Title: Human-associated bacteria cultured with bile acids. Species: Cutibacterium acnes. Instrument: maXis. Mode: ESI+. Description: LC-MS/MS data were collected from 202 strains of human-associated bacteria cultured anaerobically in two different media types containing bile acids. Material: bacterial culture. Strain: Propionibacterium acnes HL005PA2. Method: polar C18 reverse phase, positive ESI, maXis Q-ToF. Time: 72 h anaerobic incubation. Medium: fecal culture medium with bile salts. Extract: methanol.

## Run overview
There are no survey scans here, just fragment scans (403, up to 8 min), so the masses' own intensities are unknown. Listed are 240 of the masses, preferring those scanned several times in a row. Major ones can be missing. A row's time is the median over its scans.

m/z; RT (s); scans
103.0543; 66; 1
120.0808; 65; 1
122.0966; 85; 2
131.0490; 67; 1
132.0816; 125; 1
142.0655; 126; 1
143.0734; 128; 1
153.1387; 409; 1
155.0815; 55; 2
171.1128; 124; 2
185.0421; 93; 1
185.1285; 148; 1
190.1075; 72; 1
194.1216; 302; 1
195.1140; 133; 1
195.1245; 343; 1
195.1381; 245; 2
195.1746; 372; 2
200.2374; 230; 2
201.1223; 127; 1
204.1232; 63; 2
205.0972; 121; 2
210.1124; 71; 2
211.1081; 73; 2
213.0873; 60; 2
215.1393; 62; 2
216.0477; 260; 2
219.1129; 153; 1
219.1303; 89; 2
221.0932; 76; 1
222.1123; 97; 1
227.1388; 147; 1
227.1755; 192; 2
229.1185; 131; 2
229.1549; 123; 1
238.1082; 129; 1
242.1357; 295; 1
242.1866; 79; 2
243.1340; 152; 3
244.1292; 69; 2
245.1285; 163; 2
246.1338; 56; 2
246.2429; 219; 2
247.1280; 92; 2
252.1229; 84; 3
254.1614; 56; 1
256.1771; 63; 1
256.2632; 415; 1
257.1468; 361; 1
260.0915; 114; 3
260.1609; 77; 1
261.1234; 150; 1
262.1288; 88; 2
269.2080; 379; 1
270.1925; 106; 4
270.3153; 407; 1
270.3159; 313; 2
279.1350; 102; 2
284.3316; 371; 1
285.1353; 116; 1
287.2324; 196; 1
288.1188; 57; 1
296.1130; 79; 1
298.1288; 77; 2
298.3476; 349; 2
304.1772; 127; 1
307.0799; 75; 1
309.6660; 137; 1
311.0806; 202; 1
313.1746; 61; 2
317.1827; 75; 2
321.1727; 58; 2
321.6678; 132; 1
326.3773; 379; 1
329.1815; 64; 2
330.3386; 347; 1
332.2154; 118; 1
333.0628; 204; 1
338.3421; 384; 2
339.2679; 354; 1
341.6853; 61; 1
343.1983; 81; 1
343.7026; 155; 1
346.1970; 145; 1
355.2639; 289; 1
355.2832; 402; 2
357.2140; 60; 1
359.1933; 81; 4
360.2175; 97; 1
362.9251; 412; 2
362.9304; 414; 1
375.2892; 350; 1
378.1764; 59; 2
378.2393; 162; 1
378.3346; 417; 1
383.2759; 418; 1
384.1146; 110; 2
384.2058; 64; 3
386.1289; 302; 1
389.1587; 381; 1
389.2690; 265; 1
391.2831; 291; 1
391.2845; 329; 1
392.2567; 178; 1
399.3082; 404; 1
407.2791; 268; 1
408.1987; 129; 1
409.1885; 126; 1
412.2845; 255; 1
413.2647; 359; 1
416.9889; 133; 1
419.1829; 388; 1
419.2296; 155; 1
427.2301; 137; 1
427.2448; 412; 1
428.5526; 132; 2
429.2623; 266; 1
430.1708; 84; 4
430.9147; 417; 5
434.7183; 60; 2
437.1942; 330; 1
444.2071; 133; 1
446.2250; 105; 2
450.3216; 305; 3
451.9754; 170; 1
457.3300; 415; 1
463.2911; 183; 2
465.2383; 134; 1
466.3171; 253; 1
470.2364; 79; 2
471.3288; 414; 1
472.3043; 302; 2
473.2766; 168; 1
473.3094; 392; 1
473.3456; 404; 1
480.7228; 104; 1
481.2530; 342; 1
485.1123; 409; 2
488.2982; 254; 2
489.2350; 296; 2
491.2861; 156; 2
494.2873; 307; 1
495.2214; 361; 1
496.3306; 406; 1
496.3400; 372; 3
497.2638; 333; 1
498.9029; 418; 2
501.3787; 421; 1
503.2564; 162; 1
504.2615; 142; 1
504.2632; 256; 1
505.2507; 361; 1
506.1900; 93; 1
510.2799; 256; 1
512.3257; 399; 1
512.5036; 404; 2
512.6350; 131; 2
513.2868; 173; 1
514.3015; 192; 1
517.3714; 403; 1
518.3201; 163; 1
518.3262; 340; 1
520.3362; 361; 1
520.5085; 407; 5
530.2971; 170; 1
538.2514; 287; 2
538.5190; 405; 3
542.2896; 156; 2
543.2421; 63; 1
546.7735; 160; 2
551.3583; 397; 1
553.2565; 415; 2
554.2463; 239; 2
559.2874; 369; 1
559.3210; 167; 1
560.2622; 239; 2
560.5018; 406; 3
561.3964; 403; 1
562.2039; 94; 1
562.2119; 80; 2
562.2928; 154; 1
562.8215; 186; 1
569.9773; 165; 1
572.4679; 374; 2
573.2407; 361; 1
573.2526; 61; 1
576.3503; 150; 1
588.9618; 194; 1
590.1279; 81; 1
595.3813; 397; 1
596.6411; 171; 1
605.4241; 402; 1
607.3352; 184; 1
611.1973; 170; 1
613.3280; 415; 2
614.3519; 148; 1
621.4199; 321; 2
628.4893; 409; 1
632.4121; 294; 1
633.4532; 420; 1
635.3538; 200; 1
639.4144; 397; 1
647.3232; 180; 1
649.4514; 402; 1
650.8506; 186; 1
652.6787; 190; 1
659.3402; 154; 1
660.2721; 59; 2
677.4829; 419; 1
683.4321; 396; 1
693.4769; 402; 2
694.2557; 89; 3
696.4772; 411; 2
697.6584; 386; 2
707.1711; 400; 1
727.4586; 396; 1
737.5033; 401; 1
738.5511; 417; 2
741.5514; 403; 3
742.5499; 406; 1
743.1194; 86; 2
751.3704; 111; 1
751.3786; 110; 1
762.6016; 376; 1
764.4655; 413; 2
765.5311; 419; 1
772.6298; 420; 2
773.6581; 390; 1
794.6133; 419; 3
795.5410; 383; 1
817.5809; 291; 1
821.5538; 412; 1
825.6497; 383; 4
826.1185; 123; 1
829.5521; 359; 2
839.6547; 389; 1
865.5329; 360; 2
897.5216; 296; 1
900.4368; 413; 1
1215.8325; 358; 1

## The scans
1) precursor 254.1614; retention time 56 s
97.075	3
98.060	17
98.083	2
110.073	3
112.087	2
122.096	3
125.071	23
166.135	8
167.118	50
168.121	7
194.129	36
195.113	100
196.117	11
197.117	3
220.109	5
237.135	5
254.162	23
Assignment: Tentatively Verpacamide A, NC(N)=NCCCC1NC(=O)C2CCCN2C1=O or a related isomer (C11H19N5O2, [M+H]+). Likely class: Carboxylic acids and derivatives.
Peaks: 254.162 C11H20N5O2+ precursor; 237.135 C11H17N4O2+ loss of NH3; 195.113 C10H15N2O2+ loss of CH5N3; 194.129 C10H16N3O+ loss of CH4N2O; 167.118 C9H15N2O+ loss of C2H5N3O; 166.135 C9H16N3+ loss of C2H4N2O2; 125.071 C6H9N2O+; 98.060 C5H8NO+

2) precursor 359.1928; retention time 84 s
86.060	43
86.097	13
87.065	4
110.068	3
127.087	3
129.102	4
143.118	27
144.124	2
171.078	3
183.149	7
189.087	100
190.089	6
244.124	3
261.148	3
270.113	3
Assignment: Ion C15H27N4O6+, likely [M+H]+ of C15H26N4O6; structure open. Likely class: Carboxylic acids and derivatives.
Chance of each structure for C15H26N4O6 [M+H]+: CC(C)CC(NC(=O)CN)C(=O)N1CC(O)CC1C(=O)NCC(=O)O (in silico) (10%); CCC(C)C(NC(=O)CN)C(=O)N1CC(O)CC1C(=O)NCC(=O)O (in silico) (4%); none of these (86%)
Peaks: 189.087 C7H13N2O4+; 183.149 C10H19N2O+; 143.118 C7H15N2O+; 86.097 C5H12N+; 86.060 C4H8NO+

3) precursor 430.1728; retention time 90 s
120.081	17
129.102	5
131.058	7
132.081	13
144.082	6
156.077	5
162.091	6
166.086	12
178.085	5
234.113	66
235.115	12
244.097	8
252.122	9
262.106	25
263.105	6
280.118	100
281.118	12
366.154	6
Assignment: Ion C19H28NO10+, likely [M+H]+ of C19H27NO10; structure open.
Peaks: 366.154 C18H24NO7+ loss of CH2O2 + H2O; 281.118 C18H17O3+; 280.118 C14H18NO5+; 263.105 C18H15O2+; 262.106 C14H16NO4+; 252.122 C13H18NO4+; 234.113 C13H16NO3+; 178.085 C10H12NO2+; 166.086 C9H12NO2+; 162.091 C10H12NO+; 144.082 C10H10N+; 132.081 C9H10N+; 120.081 C8H10N+

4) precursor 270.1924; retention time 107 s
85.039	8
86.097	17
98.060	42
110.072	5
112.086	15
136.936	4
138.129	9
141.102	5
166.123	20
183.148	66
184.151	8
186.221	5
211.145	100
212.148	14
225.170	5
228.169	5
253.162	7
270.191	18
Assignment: Ion C12H24N5O2+, likely [M+H]+ of C12H23N5O2; structure open. Likely class: Carboxylic acids and derivatives.
Chance of each structure for C12H23N5O2 [M+H]+: cyclo(L-Leu-Arg), CC(C)CC1NC(=O)C(CCCNC(=N)N)NC1=O (44%); CCC(C)C1NC(=O)C(CCCNC(=N)N)NC1=O (in silico) (7%); none of these (49%)
Peaks: 270.191 C12H24N5O2+ precursor; 225.170 C11H21N4O+ loss of CH3NO; 211.145 C11H19N2O2+ loss of CH5N3; 183.148 C10H19N2O+ loss of C2H5N3O; 166.123 C10H16NO+; 141.102 C7H13N2O+; 98.060 C5H8NO+; 86.097 C5H12N+; 85.039 C3H5N2O+

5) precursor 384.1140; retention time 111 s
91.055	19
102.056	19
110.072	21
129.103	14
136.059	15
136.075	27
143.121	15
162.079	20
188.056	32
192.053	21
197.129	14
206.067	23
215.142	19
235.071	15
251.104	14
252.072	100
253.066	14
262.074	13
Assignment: S-N6-succinyladenosine, O=C(O)CC(Nc1ncnc2c1ncn2C1OC(CO)C(O)C1O)C(=O)O; C14H17N5O8, [M+H]+. No standard was run. Likely class: Purine nucleosides.
Chance of each structure for C14H17N5O8 [M+H]+: S-N6-succinyladenosine, O=C(O)CC(Nc1ncnc2c1ncn2C1OC(CO)C(O)C1O)C(=O)O (94%); none of these (6%)
Peaks: 253.066 C7H13N2O8+; 235.071 C11H11N2O4+; 206.067 C8H8N5O2+; 192.053 C9H8N2O3+•; 162.079 C9H10N2O+•; 136.075 C8H10NO+; 110.072 C5H8N3+; 91.055 C7H7+

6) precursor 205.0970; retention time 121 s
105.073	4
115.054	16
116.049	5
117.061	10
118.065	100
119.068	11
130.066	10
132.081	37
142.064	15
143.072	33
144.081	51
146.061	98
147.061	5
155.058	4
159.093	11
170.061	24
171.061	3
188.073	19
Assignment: Tryptophan, C11H12N2O2, [M+H]+, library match (level 2). SMILES NC(Cc1c[nH]c2ccccc12)C(=O)O. Class: Organoheterocyclic compounds / Indoles and derivatives.
Peaks: 159.093 C10H11N2+ tryptophan immonium; 146.061 C9H8NO+ loss of C2H5NO; 144.081 C10H10N+ loss of CH3NO2; 143.072 C10H9N+•; 132.081 C9H10N+ (*Cc1c[nH]c2ccccc12); 130.066 C9H8N+ indolylmethyl (quinolinium); 118.065 C8H8N+ (*c1c[nH]c2ccccc12); 115.054 C9H7+ loss of C2H6N2O2

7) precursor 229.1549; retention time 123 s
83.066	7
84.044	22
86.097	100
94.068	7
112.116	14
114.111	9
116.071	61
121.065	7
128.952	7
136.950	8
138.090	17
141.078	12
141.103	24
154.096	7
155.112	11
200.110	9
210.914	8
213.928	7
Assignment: Tentatively H-Ile-Pro-OH, CCC(C)C(N)C(=O)N1CCCC1C(=O)O or a related isomer (C11H20N2O3, [M+H]+). Likely class: Carboxylic acids and derivatives.
Chance of each structure for C11H20N2O3 [M+H]+: H-Ile-Pro-OH, CCC(C)C(N)C(=O)N1CCCC1C(=O)O (16%); Leucylproline, CC(C)CC(N)C(=O)N1CCCC1C(=O)O (12%); none of these (72%)
Peaks: 141.103 C7H13N2O+ loss of C4H8O2; 121.065 C8H9O+; 116.071 C5H10NO2+; 86.097 C5H12N+; 84.044 C4H6NO+

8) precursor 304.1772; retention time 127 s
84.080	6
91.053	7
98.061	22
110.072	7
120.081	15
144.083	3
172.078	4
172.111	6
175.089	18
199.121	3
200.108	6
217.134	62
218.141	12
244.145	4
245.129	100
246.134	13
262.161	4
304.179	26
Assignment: [M+H]+ of C15H21N5O2; probably N=C(N)NCCCC1NC(=O)C(Cc2ccccc2)NC1=O or a near isomer. Likely class: Carboxylic acids and derivatives.
Peaks: 304.179 C15H22N5O2+ precursor; 245.129 C14H17N2O2+ loss of CH5N3; 244.145 C14H18N3O+ loss of CH4N2O; 217.134 C13H17N2O+ loss of C2H5N3O; 172.111 C12H14N+; 120.081 C8H10N+; 110.072 C5H8N3+; 98.061 C5H8NO+; 91.053 C7H7+; 84.080 C5H10N+

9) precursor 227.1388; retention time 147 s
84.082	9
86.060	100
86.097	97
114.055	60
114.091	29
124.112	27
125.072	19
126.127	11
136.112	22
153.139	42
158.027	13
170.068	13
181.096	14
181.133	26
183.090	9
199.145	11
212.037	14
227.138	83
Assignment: Formula C11H18N2O3, ion [M+H]+. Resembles cyclo(L-Leu-L-4-Hyp) (CC(C)CC1NC(=O)C2CC(O)CN2C1=O) but not peak for peak; possibly an isomer. Compound class: Organic acids and derivatives > Carboxylic acids and derivatives.
Peaks: 227.138 C11H19N2O3+ precursor; 199.145 C10H19N2O2+ loss of CO; 181.133 C10H17N2O+ loss of CH2O2; 170.068 C7H10N2O3+•; 153.139 C9H17N2+ loss of C2H2O3; 136.112 C9H14N+ loss of C2H5NO3; 124.112 C8H14N+; 114.091 C6H12NO+; 114.055 C5H8NO2+; 86.097 C5H12N+; 86.060 C4H8NO+

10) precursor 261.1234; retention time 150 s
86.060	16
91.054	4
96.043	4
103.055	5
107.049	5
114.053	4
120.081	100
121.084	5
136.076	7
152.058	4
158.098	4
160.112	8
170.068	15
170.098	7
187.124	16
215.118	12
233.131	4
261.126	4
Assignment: [M+H]+ of C14H16N2O3; probably cyclo(-L-Phe-D-6-Hyp), O=C1C(Cc2ccccc2)N=C(O)C2(O)CCCN12 or a near isomer. Likely class: Carboxylic acids and derivatives.
Peaks: 261.126 C14H17N2O3+ precursor; 215.118 C13H15N2O+ loss of CH2O2; 170.068 C7H10N2O3+•; 160.112 C11H14N+; 136.076 C8H10NO+; 120.081 C8H10N+; 107.049 C7H7O+; 103.055 C8H7+; 86.060 C4H8NO+

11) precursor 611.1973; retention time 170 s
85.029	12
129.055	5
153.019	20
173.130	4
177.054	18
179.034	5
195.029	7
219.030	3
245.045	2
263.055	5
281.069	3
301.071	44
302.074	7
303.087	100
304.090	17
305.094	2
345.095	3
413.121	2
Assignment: Putatively Hesperidin (C28H34O15, [M+H]+): COc1ccc(C2CC(=O)c3c(O)cc(OC4OC(COC5OC(C)C(O)C(O)C5O)C(O)C(O)C4O)cc3O2)cc1O Ambiguous: Neohesperidin (COc1ccc(C2CC(=O)c3c(O)cc(OC4OC(CO)C(O)C(O)C4OC4OC(C)C(O)C(O)C4O)cc3O2)cc1O) fits too. Class: Phenylpropanoids and polyketides > Flavonoids.
Peaks: 413.121 C22H21O8+; 303.087 C16H15O6+; 301.071 C16H13O6+; 263.055 C13H11O6+; 245.045 C13H9O5+; 219.030 C11H7O5+; 195.029 C9H7O5+; 179.034 C9H7O4+; 177.054 C10H9O3+; 153.019 C7H5O4+; 129.055 C6H9O3+; 85.029 C4H5O2+

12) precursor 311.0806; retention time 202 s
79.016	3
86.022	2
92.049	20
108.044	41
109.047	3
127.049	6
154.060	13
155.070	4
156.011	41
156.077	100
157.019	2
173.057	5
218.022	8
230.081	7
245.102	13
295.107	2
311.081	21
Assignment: Putatively Sulfadimethoxine (C12H14N4O4S, [M+H]+): COc1cc(NS(=O)(=O)c2ccc(N)cc2)nc(OC)n1 Could also be Sulfadoxine (COc1ncnc(NS(=O)(=O)c2ccc(N)cc2)c1OC). (Benzenoids / Benzene and substituted derivatives).
Peaks: 311.081 C12H15N4O4S+ precursor; 218.022 C6H8N3O4S+ loss of C6H7N; 156.077 C6H10N3O2+; 156.011 C6H6NO2S+; 155.070 C8H11O3+; 154.060 C6H8N3O2+; 127.049 C5H7N2O2+; 108.044 C6H6NO+; 92.049 C6H6N+

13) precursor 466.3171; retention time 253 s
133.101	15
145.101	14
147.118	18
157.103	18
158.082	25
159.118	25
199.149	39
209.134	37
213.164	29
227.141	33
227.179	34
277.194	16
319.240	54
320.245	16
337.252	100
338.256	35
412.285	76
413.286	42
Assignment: [M+H]+ of C26H43NO6, probably glycocholic acid, CC(CCC(=O)NCC(=O)O)C1CCC2C3C(O)CC4CC(O)CCC4(C)C3CC(O)C12C. Likely class: Steroids and steroid derivatives.
Chance of each structure for C26H43NO6 [M+H]+: glycocholic acid, CC(CCC(=O)NCC(=O)O)C1CCC2C3C(O)CC4CC(O)CCC4(C)C3CC(O)C12C (87%); none of these (13%)
Peaks: 412.285 C26H38NO3+ loss of 3 H2O; 337.252 C24H33O+; 227.179 C17H23+; 213.164 C16H21+; 199.149 C15H19+; 158.082 C7H12NO3+ (*C(C)CCC(=O)NCC(=O)O); 145.101 C11H13+; 133.101 C10H13+

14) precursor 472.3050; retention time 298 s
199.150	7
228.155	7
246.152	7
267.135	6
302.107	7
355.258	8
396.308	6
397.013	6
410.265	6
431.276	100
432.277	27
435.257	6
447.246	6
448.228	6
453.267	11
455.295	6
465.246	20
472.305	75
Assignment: [M+Na]+ of C26H43NO5; probably glycodeoxycholic acid, CC(CCC(=O)NCC(=O)O)C1CCC2C3CCC4CC(O)CCC4(C)C3CC(O)C12C or a near isomer. This scan alone may not settle the call.
Chance of each structure for C26H43NO5 [M+Na]+: glycodeoxycholic acid, CC(CCC(=O)NCC(=O)O)C1CCC2C3CCC4CC(O)CCC4(C)C3CC(O)C12C (28%); Glycohyodeoxycholic acid, CC(CCC(=O)NCC(=O)O)C1CCC2C3CC(O)C4CC(O)CCC4(C)C3CCC12C (4%); CC(CCC(=O)O)C1CCC2C3CCC4CC(OC(=O)CN)CCC4(C)C3CC(O)C12C (4%); none of these (64%)
Peaks: 472.305 C26H43NNaO5+ precursor; 431.276 C24H40NaO5+ loss of C2H3N; 410.265 C24H37NNaO3+ loss of C2H6O2; 267.135 C16H20NaO2+

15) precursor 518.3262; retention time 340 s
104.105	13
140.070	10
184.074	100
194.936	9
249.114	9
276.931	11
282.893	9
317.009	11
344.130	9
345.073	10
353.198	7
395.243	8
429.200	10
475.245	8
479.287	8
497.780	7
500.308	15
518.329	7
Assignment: Tentatively the lipid LPC 18:3 (C26H48NO7P, [M+H]+).
Peaks: 518.329 C26H49NO7P+ precursor; 184.074 C5H15NO4P+; 140.070 C7H10NO2+

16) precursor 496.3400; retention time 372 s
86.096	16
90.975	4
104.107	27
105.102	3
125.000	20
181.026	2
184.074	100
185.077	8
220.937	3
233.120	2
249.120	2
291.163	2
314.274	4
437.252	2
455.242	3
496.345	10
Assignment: [M+H]+ of LPC 16:0, C24H50NO7P (rule-based lipid annotation). Branching and the place of the chain on the backbone are not determined.
Peaks: 496.345 C24H51NO7P+ precursor; 184.074 C5H15NO4P+; 125.000 C2H6O4P+; 104.107 C5H14NO+; 86.096 C5H12N+

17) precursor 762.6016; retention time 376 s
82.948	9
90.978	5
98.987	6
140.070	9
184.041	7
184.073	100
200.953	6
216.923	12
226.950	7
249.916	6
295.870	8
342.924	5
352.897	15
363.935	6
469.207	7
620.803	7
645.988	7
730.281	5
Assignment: Lipid: PC 34:0 (C42H84NO8P, [M+H]+).
Peaks: 184.073 C5H15NO4P+; 140.070 C7H10NO2+

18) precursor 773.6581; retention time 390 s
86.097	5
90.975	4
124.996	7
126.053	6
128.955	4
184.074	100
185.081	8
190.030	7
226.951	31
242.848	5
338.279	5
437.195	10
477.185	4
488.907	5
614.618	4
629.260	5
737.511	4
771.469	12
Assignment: Probably SM 39:1;O2, C44H89N2O6P, as [M+H]+. This scan alone may not settle the call.
Peaks: 184.074 C5H15NO4P+; 86.097 C5H12N+

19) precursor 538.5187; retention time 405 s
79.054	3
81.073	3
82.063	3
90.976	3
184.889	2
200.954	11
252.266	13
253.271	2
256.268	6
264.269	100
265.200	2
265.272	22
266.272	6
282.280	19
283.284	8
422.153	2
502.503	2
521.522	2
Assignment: Cer 18:1;O2/16:0, C34H67NO3, [M+H]+; ceramide by its class-specific fragments. Double-bond positions are not determined.
Peaks: 282.280 C18H36NO+; 264.269 C18H34N+

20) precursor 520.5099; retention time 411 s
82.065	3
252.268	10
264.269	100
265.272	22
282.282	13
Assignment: [M+H-H2O]+ of Cer 18:1;O2/16:0, C34H67NO3 (rule-based lipid annotation).
Peaks: 264.269 C18H34N+; 252.268 C17H34N+

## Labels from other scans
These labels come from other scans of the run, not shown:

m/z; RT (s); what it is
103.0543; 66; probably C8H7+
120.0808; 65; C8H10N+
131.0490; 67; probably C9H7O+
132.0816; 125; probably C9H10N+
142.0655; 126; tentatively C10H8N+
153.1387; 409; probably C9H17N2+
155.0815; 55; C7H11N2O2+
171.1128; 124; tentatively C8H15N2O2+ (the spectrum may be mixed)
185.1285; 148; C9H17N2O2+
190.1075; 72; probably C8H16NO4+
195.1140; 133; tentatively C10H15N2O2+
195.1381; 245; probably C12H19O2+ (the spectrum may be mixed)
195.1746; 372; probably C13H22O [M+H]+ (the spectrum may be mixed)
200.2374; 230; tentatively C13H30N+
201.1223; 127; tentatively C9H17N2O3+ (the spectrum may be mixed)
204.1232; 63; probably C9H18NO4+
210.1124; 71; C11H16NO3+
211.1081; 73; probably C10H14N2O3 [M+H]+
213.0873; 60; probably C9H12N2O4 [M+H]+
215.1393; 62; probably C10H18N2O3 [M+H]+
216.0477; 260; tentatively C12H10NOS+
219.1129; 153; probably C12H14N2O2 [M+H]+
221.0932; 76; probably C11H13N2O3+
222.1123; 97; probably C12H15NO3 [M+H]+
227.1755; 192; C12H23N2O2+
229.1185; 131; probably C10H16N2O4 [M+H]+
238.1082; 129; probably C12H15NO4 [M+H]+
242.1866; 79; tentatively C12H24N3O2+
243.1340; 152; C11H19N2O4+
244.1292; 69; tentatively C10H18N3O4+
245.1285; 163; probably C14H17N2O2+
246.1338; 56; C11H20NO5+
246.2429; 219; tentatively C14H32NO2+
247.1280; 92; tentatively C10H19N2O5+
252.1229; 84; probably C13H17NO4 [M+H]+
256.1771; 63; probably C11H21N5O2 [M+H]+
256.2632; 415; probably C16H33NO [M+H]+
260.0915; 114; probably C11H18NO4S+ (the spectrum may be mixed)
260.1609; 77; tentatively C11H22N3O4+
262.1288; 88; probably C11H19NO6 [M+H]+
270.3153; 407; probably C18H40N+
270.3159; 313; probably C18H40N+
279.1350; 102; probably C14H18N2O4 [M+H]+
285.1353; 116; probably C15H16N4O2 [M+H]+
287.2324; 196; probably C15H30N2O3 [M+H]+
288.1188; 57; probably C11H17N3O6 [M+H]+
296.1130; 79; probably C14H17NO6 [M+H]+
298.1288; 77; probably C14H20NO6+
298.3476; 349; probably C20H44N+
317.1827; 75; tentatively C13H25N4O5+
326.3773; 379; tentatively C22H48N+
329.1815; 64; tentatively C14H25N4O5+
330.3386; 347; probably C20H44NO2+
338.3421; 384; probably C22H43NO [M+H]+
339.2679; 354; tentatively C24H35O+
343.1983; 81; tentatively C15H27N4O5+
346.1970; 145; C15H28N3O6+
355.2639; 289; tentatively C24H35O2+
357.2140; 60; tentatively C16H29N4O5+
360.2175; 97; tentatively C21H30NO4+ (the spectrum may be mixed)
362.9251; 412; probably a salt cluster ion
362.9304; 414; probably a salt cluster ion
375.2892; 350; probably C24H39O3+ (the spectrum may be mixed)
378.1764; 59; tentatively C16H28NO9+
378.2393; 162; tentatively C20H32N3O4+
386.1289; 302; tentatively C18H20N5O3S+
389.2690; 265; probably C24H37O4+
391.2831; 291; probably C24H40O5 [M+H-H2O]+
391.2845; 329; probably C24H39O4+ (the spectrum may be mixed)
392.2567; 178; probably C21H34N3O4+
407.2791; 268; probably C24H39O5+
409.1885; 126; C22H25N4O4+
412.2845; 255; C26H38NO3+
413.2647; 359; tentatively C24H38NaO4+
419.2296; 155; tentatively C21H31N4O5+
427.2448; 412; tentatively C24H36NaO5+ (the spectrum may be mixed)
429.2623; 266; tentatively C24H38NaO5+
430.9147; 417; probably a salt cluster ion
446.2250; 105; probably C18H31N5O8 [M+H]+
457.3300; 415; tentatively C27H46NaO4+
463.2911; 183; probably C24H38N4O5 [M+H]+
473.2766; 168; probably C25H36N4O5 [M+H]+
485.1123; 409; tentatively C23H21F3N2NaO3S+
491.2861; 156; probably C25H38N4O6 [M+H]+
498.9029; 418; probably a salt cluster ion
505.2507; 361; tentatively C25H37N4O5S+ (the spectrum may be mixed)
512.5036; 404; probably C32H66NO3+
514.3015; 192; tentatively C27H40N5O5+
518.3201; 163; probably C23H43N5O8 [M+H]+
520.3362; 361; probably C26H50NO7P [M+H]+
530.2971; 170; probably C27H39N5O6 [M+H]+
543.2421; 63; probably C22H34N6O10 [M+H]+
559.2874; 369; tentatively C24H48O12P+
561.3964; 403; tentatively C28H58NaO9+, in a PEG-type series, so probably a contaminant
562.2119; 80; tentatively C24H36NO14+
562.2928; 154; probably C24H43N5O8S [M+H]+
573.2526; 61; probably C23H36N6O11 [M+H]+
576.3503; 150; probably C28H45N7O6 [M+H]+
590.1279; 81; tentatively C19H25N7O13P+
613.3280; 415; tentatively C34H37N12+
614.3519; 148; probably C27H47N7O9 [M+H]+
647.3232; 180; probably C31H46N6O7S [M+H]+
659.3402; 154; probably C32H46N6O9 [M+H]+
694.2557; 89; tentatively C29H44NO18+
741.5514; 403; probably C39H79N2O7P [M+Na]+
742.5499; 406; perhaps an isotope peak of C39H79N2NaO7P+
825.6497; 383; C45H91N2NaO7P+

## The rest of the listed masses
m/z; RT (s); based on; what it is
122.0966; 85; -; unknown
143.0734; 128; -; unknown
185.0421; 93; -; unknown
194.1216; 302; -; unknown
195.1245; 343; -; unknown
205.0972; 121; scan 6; putatively Tryptophan, C11H12N2O2 [M+H]+
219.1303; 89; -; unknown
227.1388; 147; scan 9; tentatively cyclo(L-Leu-L-4-Hyp) or an isomer, C11H18N2O3 [M+H]+
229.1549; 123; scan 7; tentatively H-Ile-Pro-OH or an isomer, C11H20N2O3 [M+H]+
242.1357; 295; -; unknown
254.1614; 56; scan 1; tentatively Verpacamide A or an isomer, C11H19N5O2 [M+H]+
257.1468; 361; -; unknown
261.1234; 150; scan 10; likely cyclo(-L-Phe-D-6-Hyp) or an isomer, C14H16N2O3 [M+H]+
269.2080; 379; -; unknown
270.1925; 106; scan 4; probably C12H23N5O2 [M+H]+
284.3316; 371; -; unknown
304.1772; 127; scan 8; likely N=C(N)NCCCC1NC(=O)C(Cc2ccccc2)NC1=O or an isomer, C15H21N5O2 [M+H]+
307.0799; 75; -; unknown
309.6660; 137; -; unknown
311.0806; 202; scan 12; putatively Sulfadimethoxine or an isomer, C12H14N4O4S [M+H]+, often an added standard
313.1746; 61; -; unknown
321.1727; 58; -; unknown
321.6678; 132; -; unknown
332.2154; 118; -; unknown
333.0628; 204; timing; probably [M+Na]+ of the molecule that gives 311.0806 (putatively Sulfadimethoxine or an isomer), often an added standard
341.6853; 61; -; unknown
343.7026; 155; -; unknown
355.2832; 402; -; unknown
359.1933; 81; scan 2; probably C15H26N4O6 [M+H]+
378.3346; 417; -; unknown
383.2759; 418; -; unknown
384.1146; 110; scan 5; S-N6-succinyladenosine, C14H17N5O8 [M+H]+
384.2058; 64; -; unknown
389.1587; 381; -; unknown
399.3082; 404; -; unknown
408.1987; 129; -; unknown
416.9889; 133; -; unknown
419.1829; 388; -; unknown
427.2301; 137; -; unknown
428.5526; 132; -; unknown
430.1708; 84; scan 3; probably C19H27NO10 [M+H]+
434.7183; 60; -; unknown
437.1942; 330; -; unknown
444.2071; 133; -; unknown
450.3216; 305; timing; probably [M+H]+ of the molecule that gives 472.3043 (likely glycodeoxycholic acid or an isomer)
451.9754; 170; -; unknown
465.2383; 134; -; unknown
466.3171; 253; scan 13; likely glycocholic acid, C26H43NO6 [M+H]+
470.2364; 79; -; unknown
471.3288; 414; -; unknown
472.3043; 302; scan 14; likely glycodeoxycholic acid or an isomer, C26H43NO5 [M+Na]+
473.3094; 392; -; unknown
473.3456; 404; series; likely an ethoxylated polymer, one of a series with steps of C2H4O
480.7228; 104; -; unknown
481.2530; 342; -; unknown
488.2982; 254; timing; probably [M+Na]+ of the molecule that gives 466.3171 (likely glycocholic acid)
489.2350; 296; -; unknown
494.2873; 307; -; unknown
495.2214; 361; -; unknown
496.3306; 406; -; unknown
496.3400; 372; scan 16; LPC 16:0, C24H50NO7P [M+H]+
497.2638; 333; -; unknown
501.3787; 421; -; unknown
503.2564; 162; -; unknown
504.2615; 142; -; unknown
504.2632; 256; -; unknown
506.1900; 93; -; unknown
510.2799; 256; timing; probably [M+2Na-H]+ of the molecule that gives 466.3171 (likely glycocholic acid)
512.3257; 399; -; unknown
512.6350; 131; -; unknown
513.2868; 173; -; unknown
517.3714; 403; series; likely an ethoxylated polymer, one of a series with steps of C2H4O
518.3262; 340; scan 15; tentatively LPC 18:3, C26H48NO7P [M+H]+
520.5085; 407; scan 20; Cer 18:1;O2/16:0, C34H67NO3 [M+H-H2O]+
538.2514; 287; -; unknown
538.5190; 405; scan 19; Cer 18:1;O2/16:0, C34H67NO3 [M+H]+
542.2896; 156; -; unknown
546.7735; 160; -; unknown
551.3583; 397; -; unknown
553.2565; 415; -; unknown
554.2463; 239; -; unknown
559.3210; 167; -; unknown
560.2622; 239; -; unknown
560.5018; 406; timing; probably [M+Na]+ of the molecule that gives 538.5190 (Cer 18:1;O2/16:0)
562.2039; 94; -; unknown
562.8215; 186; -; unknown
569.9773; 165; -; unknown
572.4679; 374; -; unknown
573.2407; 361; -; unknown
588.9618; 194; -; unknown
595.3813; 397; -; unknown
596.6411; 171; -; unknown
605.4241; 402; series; likely an ethoxylated polymer, one of a series with steps of C2H4O
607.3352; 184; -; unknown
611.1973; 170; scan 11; putatively Hesperidin or an isomer, C28H34O15 [M+H]+
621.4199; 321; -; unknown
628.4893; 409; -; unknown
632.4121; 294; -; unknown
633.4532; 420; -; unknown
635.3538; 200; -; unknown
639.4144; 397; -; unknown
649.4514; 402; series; likely an ethoxylated polymer, one of a series with steps of C2H4O
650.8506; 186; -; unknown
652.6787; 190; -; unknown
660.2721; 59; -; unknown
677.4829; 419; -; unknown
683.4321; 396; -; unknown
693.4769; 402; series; likely an ethoxylated polymer, one of a series with steps of C2H4O
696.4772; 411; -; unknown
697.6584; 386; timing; probably [2M+Na]+ of the molecule that gives 338.3421 (C22H43NO)
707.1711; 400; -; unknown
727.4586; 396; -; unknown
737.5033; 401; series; likely an ethoxylated polymer, one of a series with steps of C2H4O
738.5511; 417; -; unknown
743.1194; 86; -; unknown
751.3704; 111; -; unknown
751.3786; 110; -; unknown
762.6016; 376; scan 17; PC 34:0, C42H84NO8P [M+H]+
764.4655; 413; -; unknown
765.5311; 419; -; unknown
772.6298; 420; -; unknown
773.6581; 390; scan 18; likely SM 39:1;O2, C44H89N2O6P [M+H]+
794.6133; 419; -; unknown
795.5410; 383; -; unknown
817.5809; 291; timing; probably [2M+H]+ of the molecule that gives 391.2831 (C24H40O5)
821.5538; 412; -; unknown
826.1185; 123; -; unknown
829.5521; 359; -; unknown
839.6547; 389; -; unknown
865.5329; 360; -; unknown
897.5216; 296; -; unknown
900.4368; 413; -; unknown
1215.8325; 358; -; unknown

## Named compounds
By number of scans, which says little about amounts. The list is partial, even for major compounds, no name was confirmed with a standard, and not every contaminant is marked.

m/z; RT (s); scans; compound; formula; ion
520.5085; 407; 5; Cer 18:1;O2/16:0; C34H67NO3; [M+H-H2O]+
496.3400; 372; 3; LPC 16:0; C24H50NO7P; [M+H]+
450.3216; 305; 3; likely glycodeoxycholic acid or an isomer; C26H43NO5; probably [M+H]+
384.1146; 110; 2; S-N6-succinyladenosine; C14H17N5O8; [M+H]+
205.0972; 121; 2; putatively Tryptophan; C11H12N2O2; [M+H]+
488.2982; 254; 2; likely glycocholic acid; C26H43NO6; probably [M+Na]+
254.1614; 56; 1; tentatively Verpacamide A or an isomer; C11H19N5O2; [M+H]+
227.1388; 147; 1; tentatively cyclo(L-Leu-L-4-Hyp) or an isomer; C11H18N2O3; [M+H]+
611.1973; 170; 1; putatively Hesperidin or an isomer; C28H34O15; [M+H]+
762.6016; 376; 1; PC 34:0; C42H84NO8P; [M+H]+
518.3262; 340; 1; tentatively LPC 18:3; C26H48NO7P; [M+H]+
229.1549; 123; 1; tentatively H-Ile-Pro-OH or an isomer; C11H20N2O3; [M+H]+
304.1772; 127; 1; likely N=C(N)NCCCC1NC(=O)C(Cc2ccccc2)NC1=O or an isomer; C15H21N5O2; [M+H]+
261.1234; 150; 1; likely cyclo(-L-Phe-D-6-Hyp) or an isomer; C14H16N2O3; [M+H]+
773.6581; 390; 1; likely SM 39:1;O2; C44H89N2O6P; [M+H]+
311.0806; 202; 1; putatively Sulfadimethoxine or an isomer, often an added standard; C12H14N4O4S; [M+H]+